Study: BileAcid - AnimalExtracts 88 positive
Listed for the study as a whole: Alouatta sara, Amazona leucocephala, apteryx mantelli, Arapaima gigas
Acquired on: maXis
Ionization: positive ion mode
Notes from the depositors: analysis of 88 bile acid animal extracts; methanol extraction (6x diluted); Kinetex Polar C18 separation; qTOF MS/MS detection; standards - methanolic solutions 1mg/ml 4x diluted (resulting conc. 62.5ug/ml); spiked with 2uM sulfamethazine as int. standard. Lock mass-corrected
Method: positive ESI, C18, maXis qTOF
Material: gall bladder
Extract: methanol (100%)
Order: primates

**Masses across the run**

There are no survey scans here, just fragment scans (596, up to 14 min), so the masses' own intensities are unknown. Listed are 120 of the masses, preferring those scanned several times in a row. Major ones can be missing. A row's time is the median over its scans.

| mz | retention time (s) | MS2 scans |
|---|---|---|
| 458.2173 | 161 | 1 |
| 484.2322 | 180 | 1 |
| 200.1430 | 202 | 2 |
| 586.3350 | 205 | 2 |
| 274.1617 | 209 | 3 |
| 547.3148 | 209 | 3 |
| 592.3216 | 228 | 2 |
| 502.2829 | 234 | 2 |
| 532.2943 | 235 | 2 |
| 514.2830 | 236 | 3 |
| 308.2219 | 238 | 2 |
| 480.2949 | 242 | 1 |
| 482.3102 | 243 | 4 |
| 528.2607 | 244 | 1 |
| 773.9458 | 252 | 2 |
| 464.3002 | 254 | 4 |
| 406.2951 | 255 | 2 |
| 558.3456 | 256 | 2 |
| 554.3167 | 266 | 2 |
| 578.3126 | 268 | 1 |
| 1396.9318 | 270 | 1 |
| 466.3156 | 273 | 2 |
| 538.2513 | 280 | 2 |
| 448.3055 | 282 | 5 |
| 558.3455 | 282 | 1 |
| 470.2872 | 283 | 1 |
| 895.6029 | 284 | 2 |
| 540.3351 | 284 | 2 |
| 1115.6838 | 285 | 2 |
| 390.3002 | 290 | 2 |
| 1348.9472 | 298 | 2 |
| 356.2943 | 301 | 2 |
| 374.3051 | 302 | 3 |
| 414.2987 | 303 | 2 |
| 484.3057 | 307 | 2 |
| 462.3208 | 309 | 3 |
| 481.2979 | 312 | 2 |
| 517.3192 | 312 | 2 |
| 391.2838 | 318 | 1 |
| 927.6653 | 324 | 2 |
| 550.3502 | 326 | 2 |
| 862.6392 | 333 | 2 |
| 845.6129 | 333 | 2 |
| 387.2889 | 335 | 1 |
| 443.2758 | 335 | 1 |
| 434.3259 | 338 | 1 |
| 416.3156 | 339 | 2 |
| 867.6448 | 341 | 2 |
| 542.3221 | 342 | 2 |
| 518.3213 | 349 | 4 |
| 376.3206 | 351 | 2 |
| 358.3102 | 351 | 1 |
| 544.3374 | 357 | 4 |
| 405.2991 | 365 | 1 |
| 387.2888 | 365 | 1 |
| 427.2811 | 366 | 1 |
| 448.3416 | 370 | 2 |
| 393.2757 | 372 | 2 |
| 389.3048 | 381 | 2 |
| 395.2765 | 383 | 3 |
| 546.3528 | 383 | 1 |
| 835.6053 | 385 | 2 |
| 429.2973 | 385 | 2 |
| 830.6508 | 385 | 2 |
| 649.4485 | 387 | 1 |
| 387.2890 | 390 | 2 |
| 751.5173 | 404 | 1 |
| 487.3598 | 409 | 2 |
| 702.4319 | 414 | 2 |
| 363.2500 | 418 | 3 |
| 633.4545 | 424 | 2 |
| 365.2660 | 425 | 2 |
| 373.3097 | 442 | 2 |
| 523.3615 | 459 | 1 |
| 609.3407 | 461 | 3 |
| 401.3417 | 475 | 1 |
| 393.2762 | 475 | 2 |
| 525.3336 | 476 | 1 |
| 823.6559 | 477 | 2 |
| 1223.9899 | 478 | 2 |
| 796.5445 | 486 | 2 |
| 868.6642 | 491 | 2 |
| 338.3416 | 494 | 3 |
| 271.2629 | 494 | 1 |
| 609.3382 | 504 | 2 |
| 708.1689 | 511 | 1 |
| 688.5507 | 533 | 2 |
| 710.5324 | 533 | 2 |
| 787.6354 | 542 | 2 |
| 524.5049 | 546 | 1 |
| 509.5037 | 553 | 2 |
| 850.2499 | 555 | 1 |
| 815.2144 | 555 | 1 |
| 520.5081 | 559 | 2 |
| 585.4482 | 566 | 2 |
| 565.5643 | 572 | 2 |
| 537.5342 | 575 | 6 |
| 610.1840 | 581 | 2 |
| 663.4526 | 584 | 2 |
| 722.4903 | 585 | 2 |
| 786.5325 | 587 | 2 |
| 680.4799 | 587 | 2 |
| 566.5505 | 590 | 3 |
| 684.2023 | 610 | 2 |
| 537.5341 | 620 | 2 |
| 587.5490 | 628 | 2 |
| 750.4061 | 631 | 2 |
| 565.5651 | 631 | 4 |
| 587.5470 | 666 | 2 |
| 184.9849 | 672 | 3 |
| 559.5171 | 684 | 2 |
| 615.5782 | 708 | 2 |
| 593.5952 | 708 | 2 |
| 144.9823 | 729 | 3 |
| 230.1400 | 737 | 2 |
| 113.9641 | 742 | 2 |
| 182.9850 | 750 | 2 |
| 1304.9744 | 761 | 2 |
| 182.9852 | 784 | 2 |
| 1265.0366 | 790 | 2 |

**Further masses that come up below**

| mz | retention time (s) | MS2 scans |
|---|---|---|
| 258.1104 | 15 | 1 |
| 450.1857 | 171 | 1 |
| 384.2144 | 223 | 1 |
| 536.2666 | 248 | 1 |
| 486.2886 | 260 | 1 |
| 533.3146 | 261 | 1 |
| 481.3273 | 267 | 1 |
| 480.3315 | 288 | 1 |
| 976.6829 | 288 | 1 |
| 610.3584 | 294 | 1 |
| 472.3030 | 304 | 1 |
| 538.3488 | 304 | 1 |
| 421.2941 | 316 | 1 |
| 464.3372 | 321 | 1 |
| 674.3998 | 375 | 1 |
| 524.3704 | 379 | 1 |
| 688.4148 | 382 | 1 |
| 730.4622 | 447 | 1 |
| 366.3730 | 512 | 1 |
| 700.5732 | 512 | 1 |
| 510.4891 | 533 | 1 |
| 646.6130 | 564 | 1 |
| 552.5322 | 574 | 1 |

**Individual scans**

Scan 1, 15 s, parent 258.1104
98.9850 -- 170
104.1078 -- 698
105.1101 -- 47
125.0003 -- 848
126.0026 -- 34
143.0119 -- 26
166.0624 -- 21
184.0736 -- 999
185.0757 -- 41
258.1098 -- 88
Putatively Glycero-3-phosphocholine (C8H20NO6P, [M+H]+): C[N+](C)(C)CCOP(=O)([O-])OCC(O)CO. Class: Lipids and lipid-like molecules / Glycerophospholipids.
Peak formulas, by exact mass:
- m/z 258.1098 C8H21NO6P+ (precursor)
- m/z 166.0624 C5H13NO3P+ (C3H8O3 lost)
- m/z 125.0003 C2H6O4P+
- m/z 104.1078 C5H14NO+ choline
- m/z 98.9850 H4O4P+

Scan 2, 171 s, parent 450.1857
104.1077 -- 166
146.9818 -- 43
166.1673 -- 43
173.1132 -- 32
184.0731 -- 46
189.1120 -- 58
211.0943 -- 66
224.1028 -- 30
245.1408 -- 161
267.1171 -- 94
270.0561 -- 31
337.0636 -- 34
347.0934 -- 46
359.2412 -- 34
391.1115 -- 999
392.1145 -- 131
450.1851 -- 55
Probably LPC 9:1;O2, C17H34NO9P, as [M+Na]+. Estimated probability 0.88.
Peak formulas, by exact mass:
- m/z 450.1851 C17H34NNaO9P+ (precursor)
- m/z 391.1115 C14H25NaO9P+ (C3H9N lost)
- m/z 245.1408 C15H19NO2+•
- m/z 211.0943 C9H16NaO4+
- m/z 189.1120 C9H17O4+
- m/z 146.9818 C2H5NaO4P+
- m/z 104.1077 C5H14NO+

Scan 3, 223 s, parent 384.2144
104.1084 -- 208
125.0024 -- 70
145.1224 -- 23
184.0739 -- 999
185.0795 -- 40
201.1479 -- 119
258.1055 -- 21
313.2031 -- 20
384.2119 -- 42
A weak lead: LPC 8:0, C16H34NO7P, [M+H]+. Estimated probability 0.60.
Peak formulas, by exact mass:
- m/z 384.2119 C16H35NO7P+ (precursor)
- m/z 201.1479 C11H21O3+

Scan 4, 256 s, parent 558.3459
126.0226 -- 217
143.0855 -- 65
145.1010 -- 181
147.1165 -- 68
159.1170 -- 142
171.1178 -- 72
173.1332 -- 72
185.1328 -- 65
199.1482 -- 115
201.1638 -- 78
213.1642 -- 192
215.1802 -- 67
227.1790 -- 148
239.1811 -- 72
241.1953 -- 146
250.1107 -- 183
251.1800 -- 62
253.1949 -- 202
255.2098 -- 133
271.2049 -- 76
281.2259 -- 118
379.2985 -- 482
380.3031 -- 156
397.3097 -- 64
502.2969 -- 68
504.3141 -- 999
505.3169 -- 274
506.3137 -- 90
Tentatively CC(CCCC(C)C1CCC2C3C(O)CC4CC(O)CCC4(C)C3CC(O)C12C)C(=O)NCCS(=O)(=O)O or a related isomer (C29H51NO7S, [M+H]+). Estimated probability 0.52. Likely class: Steroids and steroid derivatives.
Peak formulas, by exact mass:
- m/z 506.3137 C25H48NO7S+ (C4H4 lost)
- m/z 504.3141 C29H46NO4S+ (3 H2O lost)
- m/z 397.3097 C27H41O2+
- m/z 379.2985 C27H39O+
- m/z 281.2259 C21H29+
- m/z 271.2049 C19H27O+
- m/z 255.2098 C19H27+
- m/z 253.1949 C19H25+
- m/z 251.1800 C19H23+
- m/z 250.1107 C10H20NO4S+
- m/z 241.1953 C18H25+
- m/z 227.1790 C17H23+
- m/z 215.1802 C16H23+
- m/z 213.1642 C16H21+
- m/z 201.1638 C15H21+
- m/z 199.1482 C15H19+
- m/z 185.1328 C14H17+
- m/z 173.1332 C13H17+
- m/z 159.1170 C12H15+
- m/z 147.1165 C11H15+
- m/z 145.1010 C11H13+
- m/z 143.0855 C11H11+
- m/z 126.0226 C2H8NO3S+
Chance of each structure for C29H51NO7S [M+H]+:
- CC(CCCC(C)C1CCC2C3C(O)CC4CC(O)CCC4(C)C3CC(O)C12C)C(=O)NCCS(=O)(=O)O, p=0.26
- something else, p=0.74

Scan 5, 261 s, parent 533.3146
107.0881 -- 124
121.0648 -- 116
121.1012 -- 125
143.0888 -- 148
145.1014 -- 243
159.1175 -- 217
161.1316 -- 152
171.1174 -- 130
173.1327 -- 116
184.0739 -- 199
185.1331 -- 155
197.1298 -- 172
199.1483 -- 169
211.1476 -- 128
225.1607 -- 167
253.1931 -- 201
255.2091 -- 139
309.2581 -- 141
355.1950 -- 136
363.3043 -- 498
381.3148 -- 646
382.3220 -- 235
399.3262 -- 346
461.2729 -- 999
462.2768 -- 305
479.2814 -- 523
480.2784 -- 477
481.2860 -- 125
Tentatively 5b-Cyprinol sulfate, CC(CCCC(CO)COS(=O)(=O)O)C1CCC2C3C(O)CC4CC(O)CCC4(C)C3CC(O)C12C or a related isomer (C27H48O8S, [M+H]+).

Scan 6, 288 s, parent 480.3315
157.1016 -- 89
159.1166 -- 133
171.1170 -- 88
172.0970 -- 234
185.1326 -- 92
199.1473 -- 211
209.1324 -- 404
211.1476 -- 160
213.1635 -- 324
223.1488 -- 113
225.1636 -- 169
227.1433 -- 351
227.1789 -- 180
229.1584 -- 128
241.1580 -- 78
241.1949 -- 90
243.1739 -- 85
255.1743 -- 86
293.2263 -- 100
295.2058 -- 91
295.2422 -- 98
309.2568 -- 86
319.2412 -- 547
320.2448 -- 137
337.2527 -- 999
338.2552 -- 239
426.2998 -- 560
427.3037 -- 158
C27H45NO6, seen as [M+H]+. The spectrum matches Ala-CA, CC(NC(=O)CCC(C)C1CCC2C3C(O)CC4CC(O)CCC4(C)C3CC(O)C12C)C(=O)O (MSI level 2).
Peak formulas, by exact mass:
- m/z 426.2998 C27H40NO3+ (3 H2O lost)
- m/z 337.2527 C24H33O+
- m/z 319.2412 C24H31+
- m/z 255.1743 C18H23O+
- m/z 243.1739 C17H23O+
- m/z 241.1949 C18H25+
- m/z 241.1580 C17H21O+
- m/z 229.1584 C16H21O+
- m/z 227.1789 C17H23+
- m/z 227.1433 C16H19O+
- m/z 225.1636 C17H21+
- m/z 223.1488 C17H19+
- m/z 213.1635 C16H21+
- m/z 211.1476 C16H19+
- m/z 209.1324 C16H17+
- m/z 199.1473 C15H19+
- m/z 185.1326 C14H17+
- m/z 172.0970 C8H14NO3+
- m/z 171.1170 C13H15+
- m/z 159.1166 C12H15+
- m/z 157.1016 C12H13+

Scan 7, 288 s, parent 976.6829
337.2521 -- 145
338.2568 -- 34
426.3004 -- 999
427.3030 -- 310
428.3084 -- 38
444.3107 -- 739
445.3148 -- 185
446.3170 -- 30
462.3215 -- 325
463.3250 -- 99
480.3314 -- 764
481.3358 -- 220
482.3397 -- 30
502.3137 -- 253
Elutes with scan 6, and the two masses fit one molecule, C27H45NO6, as [M+H]+ there and [2M+NH4]+ here. [2M+NH4]+ of C27H45NO6; probably Ala-CA, CC(NC(=O)CCC(C)C1CCC2C3C(O)CC4CC(O)CCC4(C)C3CC(O)C12C)C(=O)O or a near isomer. Estimated probability 0.84. Likely class: Steroids and steroid derivatives. This ion alone may not settle the call.
Peak formulas, by exact mass:
- m/z 480.3314 C27H46NO6+
- m/z 462.3215 C27H44NO5+
- m/z 444.3107 C27H42NO4+
- m/z 426.3004 C27H40NO3+
- m/z 337.2521 C24H33O+

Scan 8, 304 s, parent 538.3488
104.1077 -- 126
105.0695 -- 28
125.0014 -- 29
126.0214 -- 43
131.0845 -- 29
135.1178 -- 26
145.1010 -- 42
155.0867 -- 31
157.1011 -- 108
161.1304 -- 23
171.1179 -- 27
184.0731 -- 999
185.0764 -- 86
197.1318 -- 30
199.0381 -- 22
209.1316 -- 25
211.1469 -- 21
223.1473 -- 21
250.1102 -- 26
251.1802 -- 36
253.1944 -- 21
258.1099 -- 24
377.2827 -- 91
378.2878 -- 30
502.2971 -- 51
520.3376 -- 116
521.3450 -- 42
Probably LPC 18:1;O, C26H52NO8P, as [M+H]+. Estimated probability 0.85.
Peak formulas, by exact mass:
- m/z 157.1011 C12H13+
- m/z 145.1010 C11H13+
- m/z 104.1077 C5H14NO+

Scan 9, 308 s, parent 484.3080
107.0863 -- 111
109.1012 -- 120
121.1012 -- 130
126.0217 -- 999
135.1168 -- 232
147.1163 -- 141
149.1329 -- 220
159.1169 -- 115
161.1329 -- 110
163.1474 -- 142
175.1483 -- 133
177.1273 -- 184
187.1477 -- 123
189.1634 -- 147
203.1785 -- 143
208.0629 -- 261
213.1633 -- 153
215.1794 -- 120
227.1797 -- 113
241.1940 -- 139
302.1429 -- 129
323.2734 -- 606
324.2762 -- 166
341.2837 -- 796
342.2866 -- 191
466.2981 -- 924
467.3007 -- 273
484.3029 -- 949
Neutral formula C26H45NO5S ([M+H]+); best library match Taurolithocholic acid, SMILES CC(CCC(=O)NCCS(=O)(=O)O)C1CCC2C3CCC4CC(O)CCC4(C)C3CCC12C. (Lipids and lipid-like molecules / Steroids and steroid derivatives).
Peak formulas, by exact mass:
- m/z 466.2981 C26H44NO4S+ (H2O lost)
- m/z 341.2837 C24H37O+
- m/z 323.2734 C24H35+
- m/z 302.1429 C14H24NO4S+
- m/z 227.1797 C17H23+
- m/z 215.1794 C16H23+
- m/z 213.1633 C16H21+
- m/z 208.0629 C7H14NO4S+
- m/z 203.1785 C15H23+
- m/z 189.1634 C14H21+
- m/z 187.1477 C14H19+
- m/z 177.1273 C12H17O+
- m/z 175.1483 C13H19+
- m/z 163.1474 C12H19+
- m/z 161.1329 C12H17+
- m/z 159.1169 C12H15+
- m/z 149.1329 C11H17+
- m/z 147.1163 C11H15+
- m/z 135.1168 C10H15+
- m/z 126.0217 C2H8NO3S+
- m/z 121.1012 C9H13+
- m/z 109.1012 C8H13+
- m/z 107.0863 C8H11+

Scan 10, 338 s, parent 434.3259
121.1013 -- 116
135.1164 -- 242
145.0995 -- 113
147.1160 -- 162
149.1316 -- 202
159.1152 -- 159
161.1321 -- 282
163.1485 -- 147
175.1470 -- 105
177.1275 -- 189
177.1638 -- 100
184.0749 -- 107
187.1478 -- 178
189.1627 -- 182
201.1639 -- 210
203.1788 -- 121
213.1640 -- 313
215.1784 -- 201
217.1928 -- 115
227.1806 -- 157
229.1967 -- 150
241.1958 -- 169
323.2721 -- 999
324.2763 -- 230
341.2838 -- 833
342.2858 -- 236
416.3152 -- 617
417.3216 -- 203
[M+H]+ of C26H43NO4; best candidate, uncertain: Glycolithocholic acid, CC(CCC(=O)NCC(=O)O)C1CCC2C3CCC4CC(O)CCC4(C)C3CCC12C. Estimated probability 0.64. Likely class: Steroids and steroid derivatives.
Peak formulas, by exact mass:
- m/z 416.3152 C26H42NO3+ (H2O lost)
- m/z 341.2838 C24H37O+ (C2H7NO3 lost)
- m/z 241.1958 C18H25+
- m/z 215.1784 C16H23+
- m/z 213.1640 C16H21+
- m/z 203.1788 C15H23+
- m/z 201.1639 C15H21+
- m/z 187.1478 C14H19+
- m/z 177.1638 C13H21+
- m/z 177.1275 C12H17O+
- m/z 163.1485 C12H19+
- m/z 161.1321 C12H17+
- m/z 149.1316 C11H17+
- m/z 147.1160 C11H15+
- m/z 135.1164 C10H15+
- m/z 121.1013 C9H13+
Chance of each structure for C26H43NO4 [M+H]+:
- Glycolithocholic acid, CC(CCC(=O)NCC(=O)O)C1CCC2C3CCC4CC(O)CCC4(C)C3CCC12C, p=0.64
- CC(CCC(=O)O)C1CCC2C3CCC4CC(OC(=O)CN)CCC4(C)C3CCC12C, p=0.05
- something else, p=0.31

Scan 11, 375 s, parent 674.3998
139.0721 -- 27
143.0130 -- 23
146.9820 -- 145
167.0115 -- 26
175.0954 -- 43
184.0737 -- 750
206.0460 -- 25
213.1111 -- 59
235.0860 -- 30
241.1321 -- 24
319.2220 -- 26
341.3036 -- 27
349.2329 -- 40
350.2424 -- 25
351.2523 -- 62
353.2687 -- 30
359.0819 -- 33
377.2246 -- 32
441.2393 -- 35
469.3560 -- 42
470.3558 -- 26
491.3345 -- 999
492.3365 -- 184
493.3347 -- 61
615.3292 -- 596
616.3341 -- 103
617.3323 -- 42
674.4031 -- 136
A weak lead: PC 24:1;O2, C32H62NO10P, [M+Na]+. Estimated probability 0.64.
Peak formulas, by exact mass:
- m/z 674.4031 C32H62NNaO10P+ (precursor)
- m/z 491.3345 C27H48NaO6+
- m/z 351.2523 C21H35O4+
- m/z 213.1111 C11H17O4+
- m/z 146.9820 C2H5NaO4P+

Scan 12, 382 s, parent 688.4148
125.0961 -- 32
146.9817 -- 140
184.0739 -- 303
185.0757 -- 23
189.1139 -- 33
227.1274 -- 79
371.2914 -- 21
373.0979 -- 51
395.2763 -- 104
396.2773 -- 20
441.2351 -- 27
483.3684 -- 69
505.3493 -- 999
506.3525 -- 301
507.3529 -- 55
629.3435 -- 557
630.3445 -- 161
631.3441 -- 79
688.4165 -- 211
A weak lead: PC 25:1;O2, C33H64NO10P, [M+Na]+. Estimated probability 0.65.
Peak formulas, by exact mass:
- m/z 688.4165 C33H64NNaO10P+ (precursor)
- m/z 629.3435 C30H55NaO10P+ (C3H9N lost)
- m/z 505.3493 C28H50NaO6+
- m/z 483.3684 C28H51O6+
- m/z 395.2763 C21H40NaO5+
- m/z 227.1274 C12H19O4+
- m/z 146.9817 C2H5NaO4P+

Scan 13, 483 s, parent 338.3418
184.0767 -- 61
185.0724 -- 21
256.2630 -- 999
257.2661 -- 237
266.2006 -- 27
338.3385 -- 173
Tentatively N-cyclohexylhexadecanamide, CCCCCCCCCCCCCCCC(=O)NC1CCCCC1 or a related isomer (C22H43NO, [M+H]+). This scan alone may not settle the call. Estimated probability 0.67.
Peak formulas, by exact mass:
- m/z 338.3385 C22H44NO+ (precursor)
- m/z 256.2630 C16H34NO+ (C6H10 lost)

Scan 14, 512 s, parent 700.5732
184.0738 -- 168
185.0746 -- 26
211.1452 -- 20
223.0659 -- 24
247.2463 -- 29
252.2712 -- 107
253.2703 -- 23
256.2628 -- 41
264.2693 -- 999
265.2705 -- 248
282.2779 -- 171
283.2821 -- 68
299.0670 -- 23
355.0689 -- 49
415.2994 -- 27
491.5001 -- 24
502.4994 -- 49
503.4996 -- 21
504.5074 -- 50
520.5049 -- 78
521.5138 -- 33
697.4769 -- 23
hexosylceramide; HexCer 18:1;O2/16:0; C40H77NO8; [M+H]+. Double-bond positions are not determined.
Peak formulas, by exact mass:
- m/z 502.4994 C34H64NO+
- m/z 264.2693 C18H34N+
- m/z 256.2628 C16H34NO+

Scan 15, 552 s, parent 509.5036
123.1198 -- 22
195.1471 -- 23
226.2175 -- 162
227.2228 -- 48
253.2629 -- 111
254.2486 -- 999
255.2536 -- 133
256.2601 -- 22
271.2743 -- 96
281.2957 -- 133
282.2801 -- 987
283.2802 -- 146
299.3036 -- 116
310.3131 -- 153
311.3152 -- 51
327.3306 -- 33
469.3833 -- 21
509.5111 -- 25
Tentatively N-[2-(tetradecanoylamino)ethyl]hexadecanamide, CCCCCCCCCCCCCCCC(=O)NCCNC(=O)CCCCCCCCCCCCC or a related isomer (C32H64N2O2, [M+H]+). Estimated probability 0.50. Likely class: Fatty Acyls.
Peak formulas, by exact mass:
- m/z 282.2801 C18H36NO+
- m/z 281.2957 C18H37N2+
- m/z 271.2743 C16H35N2O+
- m/z 254.2486 C16H32NO+
- m/z 253.2629 C16H33N2+

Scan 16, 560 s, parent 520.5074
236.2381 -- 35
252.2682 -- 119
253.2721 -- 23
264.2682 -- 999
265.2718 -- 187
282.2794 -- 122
Fragments are those of a ceramide. Mass fits Cer 18:1;O2/16:0, C34H67NO3, as [M+H-H2O]+. Double-bond positions are not determined.
Peak formulas, by exact mass:
- m/z 282.2794 C18H36NO+
- m/z 264.2682 C18H34N+
- m/z 252.2682 C17H34N+

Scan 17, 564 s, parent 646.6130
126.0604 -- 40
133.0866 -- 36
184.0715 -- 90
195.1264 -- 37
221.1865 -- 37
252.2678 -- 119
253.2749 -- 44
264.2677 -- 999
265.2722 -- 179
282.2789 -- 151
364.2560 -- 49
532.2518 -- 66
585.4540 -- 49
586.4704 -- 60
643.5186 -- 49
Cer 18:1;O2/24:2, C42H79NO3, [M+H]+; ceramide by its class-specific fragments. Double-bond positions are not determined.
Peak formulas, by exact mass:
- m/z 282.2789 C18H36NO+
- m/z 264.2677 C18H34N+
- m/z 252.2678 C17H34N+

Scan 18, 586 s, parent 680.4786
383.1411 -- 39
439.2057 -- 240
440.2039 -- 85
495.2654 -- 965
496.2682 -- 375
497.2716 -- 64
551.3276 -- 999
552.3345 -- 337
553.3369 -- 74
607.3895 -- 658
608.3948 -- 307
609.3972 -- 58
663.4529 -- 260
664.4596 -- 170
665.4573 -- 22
Likely Tris(2,4-di-tert-butylphenyl)phosphate, CC(C)(C)c1ccc(OP(=O)(Oc2ccc(C(C)(C)C)cc2C(C)(C)C)Oc2ccc(C(C)(C)C)cc2C(C)(C)C)c(C(C)(C)C)c1 (C42H63O4P, [M+NH4]+). Estimated probability 0.80. Likely class: Organic phosphoric acids and derivatives.
Peak formulas, by exact mass:
- m/z 664.4596 C42H65O4P+•
- m/z 663.4529 C42H64O4P+ (NH3 lost)
- m/z 607.3895 C38H56O4P+ (C4H11N lost)
- m/z 552.3345 C34H49O4P+•
- m/z 551.3276 C34H48O4P+
- m/z 495.2654 C30H40O4P+
Chance of each structure for C42H63O4P [M+NH4]+:
- Tris(2,4-di-tert-butylphenyl)phosphate, CC(C)(C)c1ccc(OP(=O)(Oc2ccc(C(C)(C)C)cc2C(C)(C)C)Oc2ccc(C(C)(C)C)cc2C(C)(C)C)c(C(C)(C)C)c1, p=0.80
- something else, p=0.20

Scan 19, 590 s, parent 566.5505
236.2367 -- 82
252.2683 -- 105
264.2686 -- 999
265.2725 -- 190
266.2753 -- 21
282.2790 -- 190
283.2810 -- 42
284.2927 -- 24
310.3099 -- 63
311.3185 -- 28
The fragments point to ceramide: Cer 18:1;O2/18:0, C36H71NO3, [M+H]+. Double-bond positions are not determined.
Peak formulas, by exact mass:
- m/z 310.3099 C20H40NO+
- m/z 282.2790 C18H36NO+
- m/z 264.2686 C18H34N+
- m/z 252.2683 C17H34N+
- m/z 236.2367 C16H30N+

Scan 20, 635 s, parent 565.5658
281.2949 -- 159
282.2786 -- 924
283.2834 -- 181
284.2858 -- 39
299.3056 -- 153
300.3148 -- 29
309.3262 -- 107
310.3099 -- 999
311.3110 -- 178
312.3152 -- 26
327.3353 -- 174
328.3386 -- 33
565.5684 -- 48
[M+H]+ of C36H72N2O2; probably N-[2-(hexadecanoylamino)ethyl]octadecanamide, CCCCCCCCCCCCCCCCCC(=O)NCCNC(=O)CCCCCCCCCCCCCCC or a near isomer. Estimated probability 0.73. Likely class: Fatty Acyls.
Peak formulas, by exact mass:
- m/z 565.5684 C36H73N2O2+ (precursor)
- m/z 310.3099 C20H40NO+
- m/z 309.3262 C20H41N2+
- m/z 299.3056 C18H39N2O+
- m/z 282.2786 C18H36NO+
- m/z 281.2949 C18H37N2+

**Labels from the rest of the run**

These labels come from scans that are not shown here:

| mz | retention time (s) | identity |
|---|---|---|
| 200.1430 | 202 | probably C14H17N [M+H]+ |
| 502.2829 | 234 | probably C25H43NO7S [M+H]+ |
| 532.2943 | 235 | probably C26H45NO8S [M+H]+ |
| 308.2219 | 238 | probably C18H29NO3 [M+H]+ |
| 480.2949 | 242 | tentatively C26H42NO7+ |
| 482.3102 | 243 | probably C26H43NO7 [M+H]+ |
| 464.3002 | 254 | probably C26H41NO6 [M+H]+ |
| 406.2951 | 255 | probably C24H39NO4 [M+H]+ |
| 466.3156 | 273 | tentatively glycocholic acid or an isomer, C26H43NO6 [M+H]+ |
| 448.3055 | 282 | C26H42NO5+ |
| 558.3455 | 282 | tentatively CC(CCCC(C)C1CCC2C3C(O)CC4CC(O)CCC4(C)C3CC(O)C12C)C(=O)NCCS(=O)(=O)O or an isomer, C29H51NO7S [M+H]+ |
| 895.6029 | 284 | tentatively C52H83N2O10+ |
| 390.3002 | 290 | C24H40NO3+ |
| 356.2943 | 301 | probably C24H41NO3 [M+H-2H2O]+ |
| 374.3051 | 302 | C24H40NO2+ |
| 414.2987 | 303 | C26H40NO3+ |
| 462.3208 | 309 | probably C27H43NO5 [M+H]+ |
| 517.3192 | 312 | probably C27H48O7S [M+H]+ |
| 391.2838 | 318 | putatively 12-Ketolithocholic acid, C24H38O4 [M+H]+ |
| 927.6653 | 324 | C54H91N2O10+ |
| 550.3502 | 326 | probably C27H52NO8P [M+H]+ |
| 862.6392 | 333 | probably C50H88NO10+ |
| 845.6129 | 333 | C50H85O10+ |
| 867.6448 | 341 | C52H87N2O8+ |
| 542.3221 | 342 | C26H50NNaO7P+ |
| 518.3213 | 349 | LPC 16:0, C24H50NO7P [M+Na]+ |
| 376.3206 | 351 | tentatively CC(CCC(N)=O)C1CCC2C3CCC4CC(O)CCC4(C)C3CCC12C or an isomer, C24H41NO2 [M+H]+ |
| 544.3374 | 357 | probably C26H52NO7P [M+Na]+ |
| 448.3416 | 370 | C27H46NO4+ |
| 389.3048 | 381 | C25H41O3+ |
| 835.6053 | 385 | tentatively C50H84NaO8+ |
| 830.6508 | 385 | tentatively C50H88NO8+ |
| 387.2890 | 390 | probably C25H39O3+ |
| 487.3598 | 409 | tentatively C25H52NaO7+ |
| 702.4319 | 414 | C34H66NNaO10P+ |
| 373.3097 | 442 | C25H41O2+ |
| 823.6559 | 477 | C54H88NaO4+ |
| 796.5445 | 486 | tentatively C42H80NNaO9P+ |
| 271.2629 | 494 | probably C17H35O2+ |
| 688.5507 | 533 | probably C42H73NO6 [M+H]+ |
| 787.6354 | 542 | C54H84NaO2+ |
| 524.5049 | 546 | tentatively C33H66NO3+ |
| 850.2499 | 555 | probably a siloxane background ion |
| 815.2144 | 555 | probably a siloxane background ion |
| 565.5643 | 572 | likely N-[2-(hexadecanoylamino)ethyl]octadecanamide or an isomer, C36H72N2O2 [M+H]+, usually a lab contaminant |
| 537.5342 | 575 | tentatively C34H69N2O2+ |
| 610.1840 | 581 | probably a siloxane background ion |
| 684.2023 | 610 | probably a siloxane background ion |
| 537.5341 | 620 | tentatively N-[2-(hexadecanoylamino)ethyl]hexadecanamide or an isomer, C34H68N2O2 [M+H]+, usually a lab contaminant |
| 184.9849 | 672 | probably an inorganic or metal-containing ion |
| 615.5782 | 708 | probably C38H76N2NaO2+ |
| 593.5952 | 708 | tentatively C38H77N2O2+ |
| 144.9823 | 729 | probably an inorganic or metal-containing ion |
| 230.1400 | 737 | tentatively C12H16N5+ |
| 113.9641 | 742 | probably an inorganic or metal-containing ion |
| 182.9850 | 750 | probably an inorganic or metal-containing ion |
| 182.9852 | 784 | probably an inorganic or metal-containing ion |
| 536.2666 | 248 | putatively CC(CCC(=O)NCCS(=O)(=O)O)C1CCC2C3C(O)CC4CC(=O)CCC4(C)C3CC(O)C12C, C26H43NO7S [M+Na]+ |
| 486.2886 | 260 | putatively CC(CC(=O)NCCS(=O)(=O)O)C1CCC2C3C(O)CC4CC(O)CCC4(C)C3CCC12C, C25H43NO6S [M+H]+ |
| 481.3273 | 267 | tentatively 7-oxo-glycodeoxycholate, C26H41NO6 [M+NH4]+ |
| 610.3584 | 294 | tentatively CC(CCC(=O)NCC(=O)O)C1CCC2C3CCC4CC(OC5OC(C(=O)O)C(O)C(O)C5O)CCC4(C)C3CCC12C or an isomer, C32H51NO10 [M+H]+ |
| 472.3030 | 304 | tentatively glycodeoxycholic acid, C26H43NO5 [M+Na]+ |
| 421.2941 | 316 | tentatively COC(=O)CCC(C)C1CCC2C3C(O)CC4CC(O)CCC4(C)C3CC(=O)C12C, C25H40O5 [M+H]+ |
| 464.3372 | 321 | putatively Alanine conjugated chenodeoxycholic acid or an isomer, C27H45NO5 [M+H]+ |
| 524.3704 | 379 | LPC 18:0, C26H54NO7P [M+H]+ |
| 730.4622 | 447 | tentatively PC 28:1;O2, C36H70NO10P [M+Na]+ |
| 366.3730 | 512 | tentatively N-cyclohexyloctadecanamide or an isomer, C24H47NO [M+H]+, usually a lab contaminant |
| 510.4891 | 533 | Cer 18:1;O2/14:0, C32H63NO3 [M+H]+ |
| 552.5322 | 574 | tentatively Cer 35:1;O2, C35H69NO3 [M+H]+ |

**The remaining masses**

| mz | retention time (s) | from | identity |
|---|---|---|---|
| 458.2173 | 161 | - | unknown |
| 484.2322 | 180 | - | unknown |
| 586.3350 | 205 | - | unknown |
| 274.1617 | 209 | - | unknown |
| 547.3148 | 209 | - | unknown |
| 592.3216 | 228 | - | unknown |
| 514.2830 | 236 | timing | probably [M+H-H2O]+ of the molecule that gives 532.2943 (C26H45NO8S) |
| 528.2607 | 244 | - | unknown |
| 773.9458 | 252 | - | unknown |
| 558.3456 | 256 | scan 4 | tentatively CC(CCCC(C)C1CCC2C3C(O)CC4CC(O)CCC4(C)C3CC(O)C12C)C(=O)NCCS(=O)(=O)O or an isomer, C29H51NO7S [M+H]+ |
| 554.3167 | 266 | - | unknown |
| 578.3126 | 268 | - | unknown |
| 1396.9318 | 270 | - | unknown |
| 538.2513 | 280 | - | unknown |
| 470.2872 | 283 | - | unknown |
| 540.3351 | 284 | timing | probably [M+H-H2O]+ of the molecule that gives 558.3455 (C29H51NO7S) |
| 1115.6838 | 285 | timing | probably [2M+H]+ of the molecule that gives 558.3455 (C29H51NO7S) |
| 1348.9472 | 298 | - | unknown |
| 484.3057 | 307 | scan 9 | putatively Taurolithocholic acid, C26H45NO5S [M+H]+ |
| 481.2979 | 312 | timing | probably [M+H-2H2O]+ of the molecule that gives 517.3192 (C27H48O7S) |
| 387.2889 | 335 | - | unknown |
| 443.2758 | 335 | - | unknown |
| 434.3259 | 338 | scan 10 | tentatively Glycolithocholic acid, C26H43NO4 [M+H]+ |
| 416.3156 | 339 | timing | probably [M+H-H2O]+ of the molecule that gives 434.3259 (tentatively Glycolithocholic acid) |
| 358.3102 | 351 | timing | probably [M+H-H2O]+ of the molecule that gives 376.3206 (tentatively CC(CCC(N)=O)C1CCC2C3CCC4CC(O)CCC4(C)C3CCC12C or an isomer) |
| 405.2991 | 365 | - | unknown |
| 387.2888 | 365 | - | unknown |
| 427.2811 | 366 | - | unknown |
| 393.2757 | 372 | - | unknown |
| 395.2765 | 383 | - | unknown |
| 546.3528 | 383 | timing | probably [M+Na]+ of the molecule that gives 524.3704 (LPC 18:0) |
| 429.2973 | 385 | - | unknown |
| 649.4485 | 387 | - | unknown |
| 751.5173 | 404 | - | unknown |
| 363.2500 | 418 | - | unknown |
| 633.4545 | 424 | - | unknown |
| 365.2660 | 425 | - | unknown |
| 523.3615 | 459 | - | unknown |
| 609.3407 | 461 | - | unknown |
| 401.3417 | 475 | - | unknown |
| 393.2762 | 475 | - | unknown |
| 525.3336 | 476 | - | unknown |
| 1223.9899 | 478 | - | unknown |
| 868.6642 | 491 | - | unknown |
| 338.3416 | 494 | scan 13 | tentatively N-cyclohexylhexadecanamide or an isomer, C22H43NO [M+H]+, usually a lab contaminant |
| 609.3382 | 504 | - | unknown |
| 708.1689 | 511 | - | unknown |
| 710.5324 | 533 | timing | probably [M+Na]+ of the molecule that gives 688.5507 (C42H73NO6) |
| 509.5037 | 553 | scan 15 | tentatively N-[2-(tetradecanoylamino)ethyl]hexadecanamide or an isomer, C32H64N2O2 [M+H]+, usually a lab contaminant |
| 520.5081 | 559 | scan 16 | Cer 18:1;O2/16:0, C34H67NO3 [M+H-H2O]+ |
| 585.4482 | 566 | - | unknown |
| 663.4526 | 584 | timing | probably [M+H]+ of the molecule that gives 680.4799 (likely Tris(2,4-di-tert-butylphenyl)phosphate), usually a lab contaminant |
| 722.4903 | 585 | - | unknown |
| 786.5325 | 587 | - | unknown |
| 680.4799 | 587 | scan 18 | likely Tris(2,4-di-tert-butylphenyl)phosphate, C42H63O4P [M+NH4]+, usually a lab contaminant |
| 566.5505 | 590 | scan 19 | Cer 18:1;O2/18:0, C36H71NO3 [M+H]+ |
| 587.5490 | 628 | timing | probably [M+Na]+ of the molecule that gives 565.5651 (likely N-[2-(hexadecanoylamino)ethyl]octadecanamide or an isomer), usually a lab contaminant |
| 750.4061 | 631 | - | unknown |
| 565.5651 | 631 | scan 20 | likely N-[2-(hexadecanoylamino)ethyl]octadecanamide or an isomer, C36H72N2O2 [M+H]+, usually a lab contaminant |
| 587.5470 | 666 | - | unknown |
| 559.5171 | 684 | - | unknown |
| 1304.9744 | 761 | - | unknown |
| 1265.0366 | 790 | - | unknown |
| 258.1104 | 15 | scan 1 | putatively Glycero-3-phosphocholine, C8H20NO6P [M+H]+ |
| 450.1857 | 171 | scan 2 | likely LPC 9:1;O2, C17H34NO9P [M+Na]+ |
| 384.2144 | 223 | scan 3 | tentatively LPC 8:0, C16H34NO7P [M+H]+ |
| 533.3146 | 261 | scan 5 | tentatively 5b-Cyprinol sulfate or an isomer, C27H48O8S [M+H]+ |
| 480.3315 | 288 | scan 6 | putatively Ala-CA, C27H45NO6 [M+H]+ |
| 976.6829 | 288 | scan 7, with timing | probably [2M+NH4]+ of the molecule that gives 480.3315 (putatively Ala-CA) |
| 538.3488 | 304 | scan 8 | likely LPC 18:1;O, C26H52NO8P [M+H]+ |
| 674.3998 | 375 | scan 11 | tentatively PC 24:1;O2, C32H62NO10P [M+Na]+ |
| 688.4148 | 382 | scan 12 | tentatively PC 25:1;O2, C33H64NO10P [M+Na]+ |
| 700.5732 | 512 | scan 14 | HexCer 18:1;O2/16:0, C40H77NO8 [M+H]+ |
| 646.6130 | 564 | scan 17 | Cer 18:1;O2/24:2, C42H79NO3 [M+H]+ |

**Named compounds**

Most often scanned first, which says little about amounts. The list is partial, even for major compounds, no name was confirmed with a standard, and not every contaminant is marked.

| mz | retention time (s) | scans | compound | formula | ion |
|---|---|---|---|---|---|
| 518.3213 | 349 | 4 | LPC 16:0 | C24H50NO7P | [M+Na]+ |
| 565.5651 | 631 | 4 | likely N-[2-(hexadecanoylamino)ethyl]octadecanamide or an isomer, usually a lab contaminant | C36H72N2O2 | [M+H]+ |
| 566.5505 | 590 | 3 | Cer 18:1;O2/18:0 | C36H71NO3 | [M+H]+ |
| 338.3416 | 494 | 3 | tentatively N-cyclohexylhexadecanamide or an isomer, usually a lab contaminant | C22H43NO | [M+H]+ |
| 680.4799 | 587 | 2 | likely Tris(2,4-di-tert-butylphenyl)phosphate, usually a lab contaminant | C42H63O4P | [M+NH4]+ |
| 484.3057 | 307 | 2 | putatively Taurolithocholic acid | C26H45NO5S | [M+H]+ |
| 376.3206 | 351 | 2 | tentatively CC(CCC(N)=O)C1CCC2C3CCC4CC(O)CCC4(C)C3CCC12C or an isomer | C24H41NO2 | [M+H]+ |
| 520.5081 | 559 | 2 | Cer 18:1;O2/16:0 | C34H67NO3 | [M+H-H2O]+ |
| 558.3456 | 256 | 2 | tentatively CC(CCCC(C)C1CCC2C3C(O)CC4CC(O)CCC4(C)C3CC(O)C12C)C(=O)NCCS(=O)(=O)O or an isomer | C29H51NO7S | [M+H]+ |
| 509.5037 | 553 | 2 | tentatively N-[2-(tetradecanoylamino)ethyl]hexadecanamide or an isomer, usually a lab contaminant | C32H64N2O2 | [M+H]+ |
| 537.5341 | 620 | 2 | tentatively N-[2-(hexadecanoylamino)ethyl]hexadecanamide or an isomer, usually a lab contaminant | C34H68N2O2 | [M+H]+ |
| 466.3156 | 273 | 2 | tentatively glycocholic acid or an isomer | C26H43NO6 | [M+H]+ |
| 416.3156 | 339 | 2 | tentatively Glycolithocholic acid | C26H43NO4 | probably [M+H-H2O]+ |
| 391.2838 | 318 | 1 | putatively 12-Ketolithocholic acid | C24H38O4 | [M+H]+ |
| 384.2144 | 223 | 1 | tentatively LPC 8:0 | C16H34NO7P | [M+H]+ |
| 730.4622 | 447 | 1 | tentatively PC 28:1;O2 | C36H70NO10P | [M+Na]+ |
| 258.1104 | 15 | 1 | putatively Glycero-3-phosphocholine | C8H20NO6P | [M+H]+ |
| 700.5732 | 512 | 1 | HexCer 18:1;O2/16:0 | C40H77NO8 | [M+H]+ |
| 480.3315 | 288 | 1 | putatively Ala-CA | C27H45NO6 | [M+H]+ |
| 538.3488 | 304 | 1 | likely LPC 18:1;O | C26H52NO8P | [M+H]+ |
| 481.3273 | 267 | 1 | tentatively 7-oxo-glycodeoxycholate | C26H41NO6 | [M+NH4]+ |
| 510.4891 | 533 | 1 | Cer 18:1;O2/14:0 | C32H63NO3 | [M+H]+ |
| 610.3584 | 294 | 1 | tentatively CC(CCC(=O)NCC(=O)O)C1CCC2C3CCC4CC(OC5OC(C(=O)O)C(O)C(O)C5O)CCC4(C)C3CCC12C or an isomer | C32H51NO10 | [M+H]+ |
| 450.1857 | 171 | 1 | likely LPC 9:1;O2 | C17H34NO9P | [M+Na]+ |
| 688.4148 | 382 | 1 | tentatively PC 25:1;O2 | C33H64NO10P | [M+Na]+ |
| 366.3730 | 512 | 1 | tentatively N-cyclohexyloctadecanamide or an isomer, usually a lab contaminant | C24H47NO | [M+H]+ |
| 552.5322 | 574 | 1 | tentatively Cer 35:1;O2 | C35H69NO3 | [M+H]+ |
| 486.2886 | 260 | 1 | putatively CC(CC(=O)NCCS(=O)(=O)O)C1CCC2C3C(O)CC4CC(O)CCC4(C)C3CCC12C | C25H43NO6S | [M+H]+ |
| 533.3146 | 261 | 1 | tentatively 5b-Cyprinol sulfate or an isomer | C27H48O8S | [M+H]+ |
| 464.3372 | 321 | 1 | putatively Alanine conjugated chenodeoxycholic acid or an isomer | C27H45NO5 | [M+H]+ |
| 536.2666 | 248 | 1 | putatively CC(CCC(=O)NCCS(=O)(=O)O)C1CCC2C3C(O)CC4CC(=O)CCC4(C)C3CC(O)C12C | C26H43NO7S | [M+Na]+ |
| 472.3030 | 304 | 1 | tentatively glycodeoxycholic acid | C26H43NO5 | [M+Na]+ |
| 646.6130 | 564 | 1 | Cer 18:1;O2/24:2 | C42H79NO3 | [M+H]+ |
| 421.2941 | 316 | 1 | tentatively COC(=O)CCC(C)C1CCC2C3C(O)CC4CC(O)CCC4(C)C3CC(=O)C12C | C25H40O5 | [M+H]+ |
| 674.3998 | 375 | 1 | tentatively PC 24:1;O2 | C32H62NO10P | [M+Na]+ |
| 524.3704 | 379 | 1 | LPC 18:0 | C26H54NO7P | [M+H]+ |